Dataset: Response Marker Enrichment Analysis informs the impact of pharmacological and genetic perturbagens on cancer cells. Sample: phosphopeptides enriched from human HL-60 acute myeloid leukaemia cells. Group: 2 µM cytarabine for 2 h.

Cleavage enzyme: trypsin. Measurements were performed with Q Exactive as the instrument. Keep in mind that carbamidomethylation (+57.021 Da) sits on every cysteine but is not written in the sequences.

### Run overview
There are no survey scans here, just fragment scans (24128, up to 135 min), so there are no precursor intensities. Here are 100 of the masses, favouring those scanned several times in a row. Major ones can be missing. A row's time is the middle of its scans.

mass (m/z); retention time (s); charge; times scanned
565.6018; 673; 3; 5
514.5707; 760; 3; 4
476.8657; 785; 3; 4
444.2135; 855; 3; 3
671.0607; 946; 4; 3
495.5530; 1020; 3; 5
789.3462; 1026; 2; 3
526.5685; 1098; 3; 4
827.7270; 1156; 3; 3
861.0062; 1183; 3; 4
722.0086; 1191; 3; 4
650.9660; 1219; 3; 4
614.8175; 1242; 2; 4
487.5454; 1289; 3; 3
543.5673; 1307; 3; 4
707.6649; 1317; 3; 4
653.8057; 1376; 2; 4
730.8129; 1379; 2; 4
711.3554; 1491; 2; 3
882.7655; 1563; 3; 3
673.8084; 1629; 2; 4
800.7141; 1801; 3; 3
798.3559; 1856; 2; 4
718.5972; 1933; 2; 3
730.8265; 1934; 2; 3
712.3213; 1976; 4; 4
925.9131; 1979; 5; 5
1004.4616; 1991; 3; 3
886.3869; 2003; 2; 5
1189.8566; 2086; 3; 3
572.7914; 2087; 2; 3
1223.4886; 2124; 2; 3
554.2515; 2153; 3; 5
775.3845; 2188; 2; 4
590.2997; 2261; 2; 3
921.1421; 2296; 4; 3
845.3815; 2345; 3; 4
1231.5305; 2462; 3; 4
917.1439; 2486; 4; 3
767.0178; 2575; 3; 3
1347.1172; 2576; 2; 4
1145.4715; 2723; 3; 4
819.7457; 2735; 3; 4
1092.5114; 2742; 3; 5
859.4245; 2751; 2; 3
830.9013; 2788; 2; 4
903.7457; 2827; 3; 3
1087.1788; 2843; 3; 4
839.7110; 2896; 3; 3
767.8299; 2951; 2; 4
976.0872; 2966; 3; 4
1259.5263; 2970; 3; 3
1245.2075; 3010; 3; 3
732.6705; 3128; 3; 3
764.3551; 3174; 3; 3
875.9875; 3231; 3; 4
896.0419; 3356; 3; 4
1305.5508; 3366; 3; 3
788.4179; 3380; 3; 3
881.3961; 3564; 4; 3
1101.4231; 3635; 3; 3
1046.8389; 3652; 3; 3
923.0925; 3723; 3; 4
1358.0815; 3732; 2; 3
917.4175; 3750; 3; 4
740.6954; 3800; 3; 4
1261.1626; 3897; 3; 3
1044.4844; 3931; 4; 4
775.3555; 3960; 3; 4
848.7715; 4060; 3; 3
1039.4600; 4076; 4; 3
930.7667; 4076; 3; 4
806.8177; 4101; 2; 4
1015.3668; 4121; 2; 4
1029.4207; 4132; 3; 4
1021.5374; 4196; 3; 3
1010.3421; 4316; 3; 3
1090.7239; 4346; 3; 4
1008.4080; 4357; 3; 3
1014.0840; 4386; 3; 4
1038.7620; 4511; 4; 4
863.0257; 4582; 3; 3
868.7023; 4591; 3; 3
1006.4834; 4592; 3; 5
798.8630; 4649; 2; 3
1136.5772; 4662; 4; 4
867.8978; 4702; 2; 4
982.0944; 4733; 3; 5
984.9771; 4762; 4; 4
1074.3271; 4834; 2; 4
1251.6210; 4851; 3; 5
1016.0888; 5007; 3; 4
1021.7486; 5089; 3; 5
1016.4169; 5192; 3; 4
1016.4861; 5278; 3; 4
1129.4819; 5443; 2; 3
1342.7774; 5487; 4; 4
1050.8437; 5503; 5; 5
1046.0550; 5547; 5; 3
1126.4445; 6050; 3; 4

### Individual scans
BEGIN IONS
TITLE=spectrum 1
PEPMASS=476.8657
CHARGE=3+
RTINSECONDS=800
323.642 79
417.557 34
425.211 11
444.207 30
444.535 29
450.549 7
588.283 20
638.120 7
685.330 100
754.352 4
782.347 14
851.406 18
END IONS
Putative IDs:
#1 RRS(ph)PS(ph)PYYSR - 99%
Labelled peaks: b5-H3PO4^2+ at 323.642, y3 at 425.211, p-H3PO4^3+ at 444.207, y4 at 588.283, y5 at 685.330, y6-H3PO4 at 754.352, y7-H3PO4 at 851.406

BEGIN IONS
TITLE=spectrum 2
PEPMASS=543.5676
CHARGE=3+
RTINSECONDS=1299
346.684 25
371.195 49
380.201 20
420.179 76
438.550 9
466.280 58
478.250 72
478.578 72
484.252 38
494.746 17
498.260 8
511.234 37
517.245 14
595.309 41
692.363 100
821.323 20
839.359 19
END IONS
Putative IDs:
#1 FRRS(ph)ET(ph)PPHWR - 90%
Labelled peaks: y5^2+ at 346.684, b6-H3PO4^2+ at 420.179, y3 at 498.260, y4 at 595.309, y5 at 692.363, b6-H3PO4 at 839.359

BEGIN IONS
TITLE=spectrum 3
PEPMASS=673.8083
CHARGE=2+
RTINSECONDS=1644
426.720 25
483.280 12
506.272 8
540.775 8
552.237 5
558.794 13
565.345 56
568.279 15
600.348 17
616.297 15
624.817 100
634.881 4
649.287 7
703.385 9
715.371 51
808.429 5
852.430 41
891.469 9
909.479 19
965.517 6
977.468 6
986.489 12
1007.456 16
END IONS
Putative IDs:
#1 S(ph)VDIHDSIQPR - 99%
Labelled peaks: y7^2+ at 426.720, y9^2+ at 540.775, y5 at 600.348, p-H3PO4^2+ at 624.817, b6-H3PO4 at 649.287, y6 at 715.371, y7 at 852.430, y8 at 965.517, b9-H3PO4 at 977.468

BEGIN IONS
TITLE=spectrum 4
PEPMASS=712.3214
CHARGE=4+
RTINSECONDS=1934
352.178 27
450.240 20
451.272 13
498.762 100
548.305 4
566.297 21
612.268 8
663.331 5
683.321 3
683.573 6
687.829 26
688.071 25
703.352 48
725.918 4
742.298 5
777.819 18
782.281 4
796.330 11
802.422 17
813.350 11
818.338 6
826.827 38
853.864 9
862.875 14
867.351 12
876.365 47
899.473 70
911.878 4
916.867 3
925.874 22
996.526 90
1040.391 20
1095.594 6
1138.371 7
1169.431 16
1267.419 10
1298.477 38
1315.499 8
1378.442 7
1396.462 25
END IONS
Putative IDs:
#1 RPNEDS(ph)DEDEEKGAVVPPVHDIYR - 99%
Labelled peaks: y5^2+ at 352.178, y7^2+ at 450.240, y3 at 451.272, y8^2+ at 498.762, y9^2+ at 548.305, y4 at 566.297, b5 at 612.268, p-H3PO4^4+ at 687.829, y5 at 703.352, y13^2+ at 725.918, b13-H3PO4^2+ at 742.298, b14-H3PO4^2+ at 777.819, b13-H2O^2+ at 782.281, b7-H3PO4 at 796.330, y6 at 802.422, b15-H2O^2+ at 867.351, y7 at 899.473, b16-H2O^2+ at 916.867, b16^2+ at 925.874, y8 at 996.526, b9-H3PO4 at 1040.391, y9 at 1095.594, b9 at 1138.371, b10-H3PO4 at 1169.431, b10 at 1267.419, b11-H3PO4 at 1298.477, b11-H2O at 1378.442, b11 at 1396.462

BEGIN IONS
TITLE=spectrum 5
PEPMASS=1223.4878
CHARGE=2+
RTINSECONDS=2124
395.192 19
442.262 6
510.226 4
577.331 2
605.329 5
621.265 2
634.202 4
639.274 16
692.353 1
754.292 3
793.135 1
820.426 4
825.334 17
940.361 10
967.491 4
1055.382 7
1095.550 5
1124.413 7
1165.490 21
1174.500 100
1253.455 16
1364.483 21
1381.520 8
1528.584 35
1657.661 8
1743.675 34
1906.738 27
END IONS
Putative IDs:
#1 KVVDYSQFQES(ph)DDADEDYGR - 99%
Labelled peaks: b4 at 442.262, y4 at 510.226, a5 at 577.331, b5 at 605.329, y5-H2O at 621.265, y5 at 639.274, b6 at 692.353, y6 at 754.292, b7 at 820.426, y7 at 825.334, y8 at 940.361, b8 at 967.491, y9 at 1055.382, b9 at 1095.550, y10-H3PO4 at 1124.413, p-H3PO4^2+ at 1174.500, y11-H3PO4 at 1253.455, y12-H3PO4 at 1381.520, y13-H3PO4 at 1528.584, y15-H3PO4 at 1743.675, y16-H3PO4 at 1906.738

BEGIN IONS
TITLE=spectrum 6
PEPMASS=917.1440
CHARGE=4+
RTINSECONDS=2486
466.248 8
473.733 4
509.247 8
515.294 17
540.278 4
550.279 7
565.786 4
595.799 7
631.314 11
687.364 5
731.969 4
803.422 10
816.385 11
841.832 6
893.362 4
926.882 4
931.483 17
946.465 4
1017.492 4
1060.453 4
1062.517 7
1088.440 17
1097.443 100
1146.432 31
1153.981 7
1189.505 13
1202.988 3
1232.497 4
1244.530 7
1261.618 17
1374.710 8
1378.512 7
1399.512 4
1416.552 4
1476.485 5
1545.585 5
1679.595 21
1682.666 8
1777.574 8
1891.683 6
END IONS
Putative IDs:
#1 MLPHAPGVQMQAIPEDAVHEDS(ph)GDEDGEDPDKR - 99%
Labelled peaks: b9^2+ at 466.248, y4 at 515.294, b5 at 550.279, b11^2+ at 595.799, b12^2+ at 631.314, b8 at 803.422, y7 at 816.385, y15-H3PO4^2+ at 841.832, y17-H3PO4^2+ at 926.882, b9 at 931.483, y9 at 1060.453, b10 at 1062.517, y20-H3PO4^2+ at 1097.443, y20^2+ at 1146.432, y21-H3PO4^2+ at 1153.981, y22-H3PO4^2+ at 1189.505, y21^2+ at 1202.988, y11 at 1232.497, b12 at 1261.618, b13 at 1374.710, y12 at 1399.512, y13-H3PO4 at 1416.552, y14-H3PO4 at 1545.585, y15-H3PO4 at 1682.666

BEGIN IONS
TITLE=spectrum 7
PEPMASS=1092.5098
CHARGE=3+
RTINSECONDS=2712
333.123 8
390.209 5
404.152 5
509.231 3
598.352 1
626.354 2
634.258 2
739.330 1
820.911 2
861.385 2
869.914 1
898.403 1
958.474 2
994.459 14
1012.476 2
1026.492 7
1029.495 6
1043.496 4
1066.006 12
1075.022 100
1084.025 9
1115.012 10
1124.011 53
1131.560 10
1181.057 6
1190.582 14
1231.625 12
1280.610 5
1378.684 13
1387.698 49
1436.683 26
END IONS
Putative IDs:
#1 M(ox)GQAPSQSLLPPAQDQPRS(ph)PVPSAFSDQSR - 90%
Labelled peaks: b3 at 333.123, y3 at 390.209, internal-PSQSLL at 626.354, y6 at 739.330, y15-H3PO4^2+ at 820.911, y15-NH3^2+ at 861.385, b9-H2O at 898.403, y9 at 994.459, b10-NH3 at 1012.476, y19-H3PO4^2+ at 1026.492, b10 at 1029.495, y29^3+ at 1043.496, y20-H3PO4^2+ at 1075.022, y20-H2O^2+ at 1115.012, y20^2+ at 1124.011, y21-H3PO4^2+ at 1131.560, b22-H2O^2+ at 1181.057, y11 at 1190.582, y23-H3PO4^2+ at 1231.625, y23^2+ at 1280.610, y26-H3PO4^2+ at 1387.698, y26^2+ at 1436.683

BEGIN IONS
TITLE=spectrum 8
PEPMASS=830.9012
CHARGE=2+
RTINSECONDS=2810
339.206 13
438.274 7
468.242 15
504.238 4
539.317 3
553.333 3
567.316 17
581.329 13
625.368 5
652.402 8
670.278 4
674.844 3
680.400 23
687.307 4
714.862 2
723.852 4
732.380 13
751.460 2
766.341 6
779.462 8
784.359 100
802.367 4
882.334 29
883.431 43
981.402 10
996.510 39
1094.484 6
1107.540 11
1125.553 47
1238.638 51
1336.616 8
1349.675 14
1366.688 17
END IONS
Putative IDs:
#1 VPQLEIVPNS(ph)AEER - 99%
Labelled peaks: b4 at 438.274, internal-PQLE at 468.242, y4 at 504.238, a5 at 539.317, b5 at 567.316, internal-PQLEI at 581.329, a6 at 652.402, b6 at 680.400, y6-H3PO4 at 687.307, y13-H3PO4^2+ at 732.380, b7 at 779.462, y7-H3PO4 at 784.359, y7 at 882.334, y8-H3PO4 at 883.431, y8 at 981.402, y9-H3PO4 at 996.510, y9 at 1094.484, y10-H3PO4 at 1125.553, y11-H3PO4 at 1238.638, y11 at 1336.616, y12-H3PO4 at 1366.688

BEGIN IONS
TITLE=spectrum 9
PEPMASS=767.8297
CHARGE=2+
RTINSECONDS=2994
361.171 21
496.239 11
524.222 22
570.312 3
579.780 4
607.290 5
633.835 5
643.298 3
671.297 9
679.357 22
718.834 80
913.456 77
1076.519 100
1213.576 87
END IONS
Putative IDs:
#1 GS(ph)PHYFSPFRPY - 99%
Labelled peaks: b5-H3PO4 at 524.222, b10-H3PO4^2+ at 579.780, y9^2+ at 607.290, b6-H3PO4 at 671.297, y5 at 679.357, p-H3PO4^2+ at 718.834, y7 at 913.456, y8 at 1076.519, y9 at 1213.576

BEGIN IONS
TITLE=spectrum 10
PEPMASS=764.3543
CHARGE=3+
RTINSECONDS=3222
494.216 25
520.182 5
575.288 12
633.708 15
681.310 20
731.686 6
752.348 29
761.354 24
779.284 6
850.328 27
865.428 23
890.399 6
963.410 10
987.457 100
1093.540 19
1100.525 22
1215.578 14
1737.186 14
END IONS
Putative IDs:
#1 S(ph)HNNFVAILDLPEGEHQYK - 99%
Labelled peaks: y4 at 575.288, b6-H3PO4 at 681.310, p-H3PO4^3+ at 731.686, b7-H3PO4 at 752.348, y6 at 761.354, b6 at 779.284, b7 at 850.328, b8-H3PO4 at 865.428, y7 at 890.399, b8 at 963.410, y8 at 987.457, b10-H3PO4 at 1093.540, y9 at 1100.525, y10 at 1215.578

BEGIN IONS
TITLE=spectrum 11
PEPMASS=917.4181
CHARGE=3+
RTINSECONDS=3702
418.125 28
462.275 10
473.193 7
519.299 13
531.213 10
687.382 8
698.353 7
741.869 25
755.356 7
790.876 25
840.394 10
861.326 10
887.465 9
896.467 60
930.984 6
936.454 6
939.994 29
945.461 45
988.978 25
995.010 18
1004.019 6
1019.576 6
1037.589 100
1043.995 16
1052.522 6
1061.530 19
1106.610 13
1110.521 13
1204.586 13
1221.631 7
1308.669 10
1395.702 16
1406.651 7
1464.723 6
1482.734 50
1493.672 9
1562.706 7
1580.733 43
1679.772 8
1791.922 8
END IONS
Putative IDs:
#1 (ac)-MEDLDQSPLVSSSDS(ph)PPRPQPAFK - 99%
Labelled peaks: b3 at 418.125, y4 at 462.275, y9^2+ at 519.299, b4 at 531.213, y6 at 687.382, y13-H3PO4^2+ at 698.353, y14-H3PO4^2+ at 741.869, y15^2+ at 840.394, b7 at 861.326, y17-H3PO4^2+ at 896.467, y17-H2O^2+ at 936.454, y18-H3PO4^2+ at 939.994, y17^2+ at 945.461, y18^2+ at 988.978, y19-H3PO4^2+ at 1004.019, y9 at 1037.589, y19-H2O^2+ at 1043.995, y20-H3PO4^2+ at 1061.530, y10-H3PO4 at 1106.610, y20^2+ at 1110.521, y10 at 1204.586, y11-H3PO4 at 1221.631, y12-H3PO4 at 1308.669, y13-H3PO4 at 1395.702, y12 at 1406.651, y14-H3PO4 at 1482.734, y13 at 1493.672, y14-H2O at 1562.706, y15 at 1679.772, y17-H3PO4 at 1791.922

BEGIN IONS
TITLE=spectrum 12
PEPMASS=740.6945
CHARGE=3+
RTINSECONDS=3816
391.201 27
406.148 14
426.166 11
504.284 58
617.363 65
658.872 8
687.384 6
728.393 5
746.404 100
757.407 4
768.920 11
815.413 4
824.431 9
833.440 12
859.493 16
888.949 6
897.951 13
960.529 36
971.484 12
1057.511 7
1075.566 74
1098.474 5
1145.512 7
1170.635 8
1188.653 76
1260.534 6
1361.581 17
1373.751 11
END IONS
Putative IDs:
#1 DYFEEYGKIDTIEIITDR - 99%
Labelled peaks: y3 at 391.201, b3 at 426.166, y4 at 504.284, y5 at 617.363, y11^2+ at 658.872, y12^2+ at 687.384, y6-H2O at 728.393, y6 at 746.404, y13^2+ at 768.920, y14-H2O^2+ at 824.431, y14^2+ at 833.440, y7 at 859.493, y15-H2O^2+ at 888.949, y15^2+ at 897.951, y8 at 960.529, y16^2+ at 971.484, y9 at 1075.566, b9 at 1145.512, y10-H2O at 1170.635, y10 at 1188.653, b10 at 1260.534, b11 at 1361.581, y12 at 1373.751

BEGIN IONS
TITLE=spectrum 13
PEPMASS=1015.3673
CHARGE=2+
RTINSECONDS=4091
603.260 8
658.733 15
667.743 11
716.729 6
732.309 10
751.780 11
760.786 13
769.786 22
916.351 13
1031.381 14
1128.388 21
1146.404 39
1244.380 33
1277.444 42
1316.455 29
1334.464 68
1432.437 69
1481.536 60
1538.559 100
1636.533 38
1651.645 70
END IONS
Putative IDs:
#1 KEESEES(ph)DDDMGFGLFD - 95%
Labelled peaks: b5 at 603.260, b12-H3PO4^2+ at 667.743, b12^2+ at 716.729, b6 at 732.309, b14-H3PO4^2+ at 769.786, b8-H3PO4 at 916.351, b9-H3PO4 at 1031.381, b10-H3PO4 at 1146.404, b10 at 1244.380, b11-H3PO4 at 1277.444, b12-H3PO4 at 1334.464, b12 at 1432.437, b13-H3PO4 at 1481.536, b14-H3PO4 at 1538.559, b14 at 1636.533, b15-H3PO4 at 1651.645

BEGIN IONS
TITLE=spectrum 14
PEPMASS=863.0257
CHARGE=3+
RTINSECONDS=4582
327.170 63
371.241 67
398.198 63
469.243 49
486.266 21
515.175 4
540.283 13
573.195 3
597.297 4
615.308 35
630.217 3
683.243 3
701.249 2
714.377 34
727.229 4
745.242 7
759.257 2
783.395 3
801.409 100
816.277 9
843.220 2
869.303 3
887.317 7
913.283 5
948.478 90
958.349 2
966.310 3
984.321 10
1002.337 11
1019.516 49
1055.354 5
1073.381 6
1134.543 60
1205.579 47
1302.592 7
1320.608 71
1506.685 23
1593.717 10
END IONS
Putative IDs:
#1 (ac)-AAAAAAAGDS(ph)DSWDADAFSVEDPVR - 95%
#2 (ac)-AAAAAAAGDSDS(ph)WDADAFSVEDPVR - 5%
Positional isomers that this scan does not fully resolve.
Labelled peaks (top candidate): b4 at 327.170, y3 at 371.241, b6 at 469.243, y4 at 486.266, b7 at 540.283, b8 at 597.297, y5 at 615.308, y6 at 714.377, y7-H2O at 783.395, y7 at 801.409, y8 at 948.478, y9 at 1019.516, y10 at 1134.543, y11 at 1205.579, y12-H2O at 1302.592, y12 at 1320.608, y13 at 1506.685, y14 at 1593.717

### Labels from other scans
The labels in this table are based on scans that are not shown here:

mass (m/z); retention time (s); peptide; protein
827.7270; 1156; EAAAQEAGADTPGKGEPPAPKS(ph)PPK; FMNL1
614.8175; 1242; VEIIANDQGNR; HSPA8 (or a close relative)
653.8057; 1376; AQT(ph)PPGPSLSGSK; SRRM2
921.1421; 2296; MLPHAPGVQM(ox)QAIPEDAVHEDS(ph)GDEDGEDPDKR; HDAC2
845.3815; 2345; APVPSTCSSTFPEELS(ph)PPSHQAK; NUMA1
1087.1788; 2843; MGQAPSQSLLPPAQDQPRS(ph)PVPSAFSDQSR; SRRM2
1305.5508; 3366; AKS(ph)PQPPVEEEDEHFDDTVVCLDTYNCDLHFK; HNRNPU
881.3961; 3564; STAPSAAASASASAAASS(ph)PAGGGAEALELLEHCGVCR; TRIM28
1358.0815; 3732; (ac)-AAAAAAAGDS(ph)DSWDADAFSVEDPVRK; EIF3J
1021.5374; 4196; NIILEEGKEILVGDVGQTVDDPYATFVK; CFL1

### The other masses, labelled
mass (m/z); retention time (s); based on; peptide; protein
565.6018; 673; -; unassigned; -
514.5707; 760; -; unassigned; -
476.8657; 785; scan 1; RRS(ph)PS(ph)PYYSR; TRA2B (or a close relative)
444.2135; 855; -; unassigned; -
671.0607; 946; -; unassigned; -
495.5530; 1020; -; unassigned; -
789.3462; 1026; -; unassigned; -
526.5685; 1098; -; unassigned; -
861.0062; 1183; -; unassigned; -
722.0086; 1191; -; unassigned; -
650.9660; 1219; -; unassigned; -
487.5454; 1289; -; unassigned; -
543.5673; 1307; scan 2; FRRS(ph)ET(ph)PPHWR; PPIG
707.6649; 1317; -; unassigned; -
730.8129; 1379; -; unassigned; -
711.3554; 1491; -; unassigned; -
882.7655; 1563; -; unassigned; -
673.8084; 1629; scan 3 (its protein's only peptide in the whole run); S(ph)VDIHDSIQPR; ARFGEF1 (rests on one peptide)
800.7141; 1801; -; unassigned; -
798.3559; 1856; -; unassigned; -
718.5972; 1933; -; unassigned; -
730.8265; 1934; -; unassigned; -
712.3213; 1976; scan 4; RPNEDS(ph)DEDEEKGAVVPPVHDIYR; CSTF3
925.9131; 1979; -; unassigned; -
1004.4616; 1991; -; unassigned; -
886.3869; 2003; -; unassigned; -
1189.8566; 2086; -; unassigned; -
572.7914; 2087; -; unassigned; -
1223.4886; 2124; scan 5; KVVDYSQFQES(ph)DDADEDYGR; NUCKS1
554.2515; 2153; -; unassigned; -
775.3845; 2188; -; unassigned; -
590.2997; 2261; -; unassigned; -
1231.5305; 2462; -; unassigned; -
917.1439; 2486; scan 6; MLPHAPGVQMQAIPEDAVHEDS(ph)GDEDGEDPDKR; HDAC2
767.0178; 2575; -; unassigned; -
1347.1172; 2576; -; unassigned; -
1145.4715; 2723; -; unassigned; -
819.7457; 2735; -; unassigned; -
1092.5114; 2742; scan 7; M(ox)GQAPSQSLLPPAQDQPRS(ph)PVPSAFSDQSR; SRRM2
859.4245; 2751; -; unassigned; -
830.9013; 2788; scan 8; VPQLEIVPNS(ph)AEER; CSN1S1 of Bos taurus, a contaminant
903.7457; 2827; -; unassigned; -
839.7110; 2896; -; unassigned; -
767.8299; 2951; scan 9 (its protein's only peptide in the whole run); GS(ph)PHYFSPFRPY; SRSF9 (rests on one peptide)
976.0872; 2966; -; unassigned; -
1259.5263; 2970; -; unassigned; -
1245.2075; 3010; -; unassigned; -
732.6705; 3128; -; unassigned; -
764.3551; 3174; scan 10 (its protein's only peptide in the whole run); S(ph)HNNFVAILDLPEGEHQYK; PRKAB1 (rests on one peptide)
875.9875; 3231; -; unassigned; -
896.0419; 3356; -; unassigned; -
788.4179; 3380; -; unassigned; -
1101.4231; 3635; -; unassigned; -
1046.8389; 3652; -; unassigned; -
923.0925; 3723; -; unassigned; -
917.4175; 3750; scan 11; (ac)-MEDLDQSPLVSSSDS(ph)PPRPQPAFK; RTN4
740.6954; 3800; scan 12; DYFEEYGKIDTIEIITDR; HNRNPA2B1
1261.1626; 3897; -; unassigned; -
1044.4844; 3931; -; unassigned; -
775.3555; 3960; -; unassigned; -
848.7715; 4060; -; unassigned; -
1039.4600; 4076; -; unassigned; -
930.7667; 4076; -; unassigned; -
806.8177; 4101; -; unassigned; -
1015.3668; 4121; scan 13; KEESEES(ph)DDDMGFGLFD; RPLP2 (or a close relative)
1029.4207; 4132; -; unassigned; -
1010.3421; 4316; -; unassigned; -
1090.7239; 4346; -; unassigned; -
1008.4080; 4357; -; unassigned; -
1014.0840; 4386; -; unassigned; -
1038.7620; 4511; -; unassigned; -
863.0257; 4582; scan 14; (ac)-AAAAAAAGDS(ph)DSWDADAFSVEDPVR (site uncertain); EIF3J
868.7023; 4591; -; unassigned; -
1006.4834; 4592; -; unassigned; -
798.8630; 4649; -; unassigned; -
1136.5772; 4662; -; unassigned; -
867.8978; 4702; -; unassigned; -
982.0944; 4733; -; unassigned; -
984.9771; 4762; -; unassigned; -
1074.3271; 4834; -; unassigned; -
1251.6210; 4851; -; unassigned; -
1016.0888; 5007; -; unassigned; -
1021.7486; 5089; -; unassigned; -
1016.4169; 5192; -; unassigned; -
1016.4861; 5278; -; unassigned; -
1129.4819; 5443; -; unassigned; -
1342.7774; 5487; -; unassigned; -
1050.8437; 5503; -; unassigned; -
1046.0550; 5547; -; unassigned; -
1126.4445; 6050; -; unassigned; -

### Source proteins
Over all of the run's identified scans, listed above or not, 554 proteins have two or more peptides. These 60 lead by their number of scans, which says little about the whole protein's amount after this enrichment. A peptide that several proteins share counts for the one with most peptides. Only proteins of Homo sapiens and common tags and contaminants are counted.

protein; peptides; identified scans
Nucleophosmin (NPM1, P06748); 13; 171
Serine/arginine repetitive matrix protein 2 (SRRM2, Q9UQ35); 38; 90
Transcription intermediary factor 1-beta (TRIM28, Q13263); 10; 55
Lymphocyte-specific protein 1 (LSP1, P33241); 5; 46
Prostaglandin E synthase 3 (PTGES3, Q15185); 4; 46
Eukaryotic translation initiation factor 4E-binding protein 1 (EIF4EBP1, Q13541); 6; 36
Bcl-2-associated transcription factor 1 (BCLAF1, Q9NYF8); 13; 33
TP53-binding protein 1 (TP53BP1, Q12888); 18; 28
Serine/arginine repetitive matrix protein 1 (SRRM1, Q8IYB3); 14; 27
La-related protein 1 (LARP1, Q6PKG0); 12; 27
Heterogeneous nuclear ribonucleoprotein U (HNRNPU, Q00839); 7; 27
Stathmin (STMN1, P16949); 6; 25
Histone deacetylase 2 (HDAC2, Q92769); 2; 23
Chromosome alignment-maintaining phosphoprotein 1 (CHAMP1, Q96JM3); 7; 21
Eukaryotic translation initiation factor 2 subunit 2 (EIF2S2, P20042); 4; 20
Treacle protein (TCOF1, Q13428); 12; 19
Retinoblastoma-associated protein (RB1, P06400); 9; 19
Elongation factor 1-delta (EEF1D, P29692); 6; 19
Nuclear ubiquitous casein and cyclin-dependent kinase substrate 1 (NUCKS1, Q9H1E3); 7; 18
DNA topoisomerase 2-beta (TOP2B, Q02880); 7; 18
Poly(rC)-binding protein 1 (PCBP1, Q15365); 5; 18
Reticulon-4 (RTN4, Q9NQC3); 2; 18
DNA replication licensing factor MCM2 (MCM2, P49736); 7; 17
Protein LSM14 homolog A (LSM14A, Q8ND56); 6; 17
Interferon regulatory factor 2-binding protein 2 (IRF2BP2, Q7Z5L9); 5; 17
Ubiquitin-associated protein 2-like (UBAP2L, Q14157); 5; 17
Methyl-CpG-binding domain protein 1 (MBD1, Q9UIS9); 3; 17
DNA replication licensing factor MCM6 (MCM6, Q14566); 2; 17
ATP-binding cassette sub-family F member 1 (ABCF1, Q8NE71); 6; 16
AT-rich interactive domain-containing protein 1A (ARID1A, O14497); 5; 16
Coiled-coil domain-containing protein 86 (CCDC86, Q9H6F5); 5; 16
Alpha-S1-casein (CSN1S1, P02662, Bos taurus), a common contaminant; 4; 16
Extended synaptotagmin-2 (ESYT2, A0FGR8); 3; 16
Mitochondrial import receptor subunit TOM70 (TOMM70, O94826); 3; 16
Eukaryotic translation initiation factor 3 subunit J (EIF3J, O75822); 2; 16
Ataxin-2-like protein (ATXN2L, Q8WWM7); 7; 15
mRNA-decapping enzyme 1A (DCP1A, Q9NPI6); 5; 15
Enhancer of mRNA-decapping protein 4 (EDC4, Q6P2E9); 5; 15
Lamina-associated polypeptide 2, isoforms beta/gamma (TMPO, P42167); 4; 15
Rho guanine nucleotide exchange factor 2 (ARHGEF2, Q92974); 3; 15
KH domain-containing, RNA-binding, signal transduction-associated protein 1 (KHDRBS1, Q07666); 2; 15
Leucine-rich repeat flightless-interacting protein 1 (LRRFIP1, Q32MZ4); 2; 15
Thyroid hormone receptor-associated protein 3 (THRAP3, Q9Y2W1); 10; 14
Heat shock cognate 71 kDa protein (HSPA8, P11142); 6; 14
Forkhead box protein K1 (FOXK1, P85037); 4; 14
Cofilin-1 (CFL1, P23528); 3; 14
Nectin-1 (NECTIN1, Q15223); 2; 14
Actin, cytoplasmic 1 (ACTB, P60709); 6; 13
Alpha-S2-casein (CSN1S2, P02663, Bos taurus), a common contaminant; 5; 13
High mobility group protein HMG-I/HMG-Y (HMGA1, P17096); 4; 13
Chromodomain-helicase-DNA-binding protein 4 (CHD4, Q14839); 4; 13
Nuclear receptor corepressor 2 (NCOR2, Q9Y618); 8; 12
Mediator of DNA damage checkpoint protein 1 (MDC1, Q14676); 7; 12
182 kDa tankyrase-1-binding protein (TNKS1BP1, Q9C0C2); 7; 12
Palmitoyltransferase ZDHHC5 (ZDHHC5, Q9C0B5); 7; 12
RalBP1-associated Eps domain-containing protein 1 (REPS1, Q96D71); 6; 12
Torsin-1A-interacting protein 1 (TOR1AIP1, Q5JTV8); 3; 12
Ras GTPase-activating protein-binding protein 1 (G3BP1, Q13283); 2; 12
Linker for activation of T-cells family member 2 (LAT2, Q9GZY6); 6; 11
Ras-related protein Rab-44 (RAB44, Q7Z6P3); 6; 11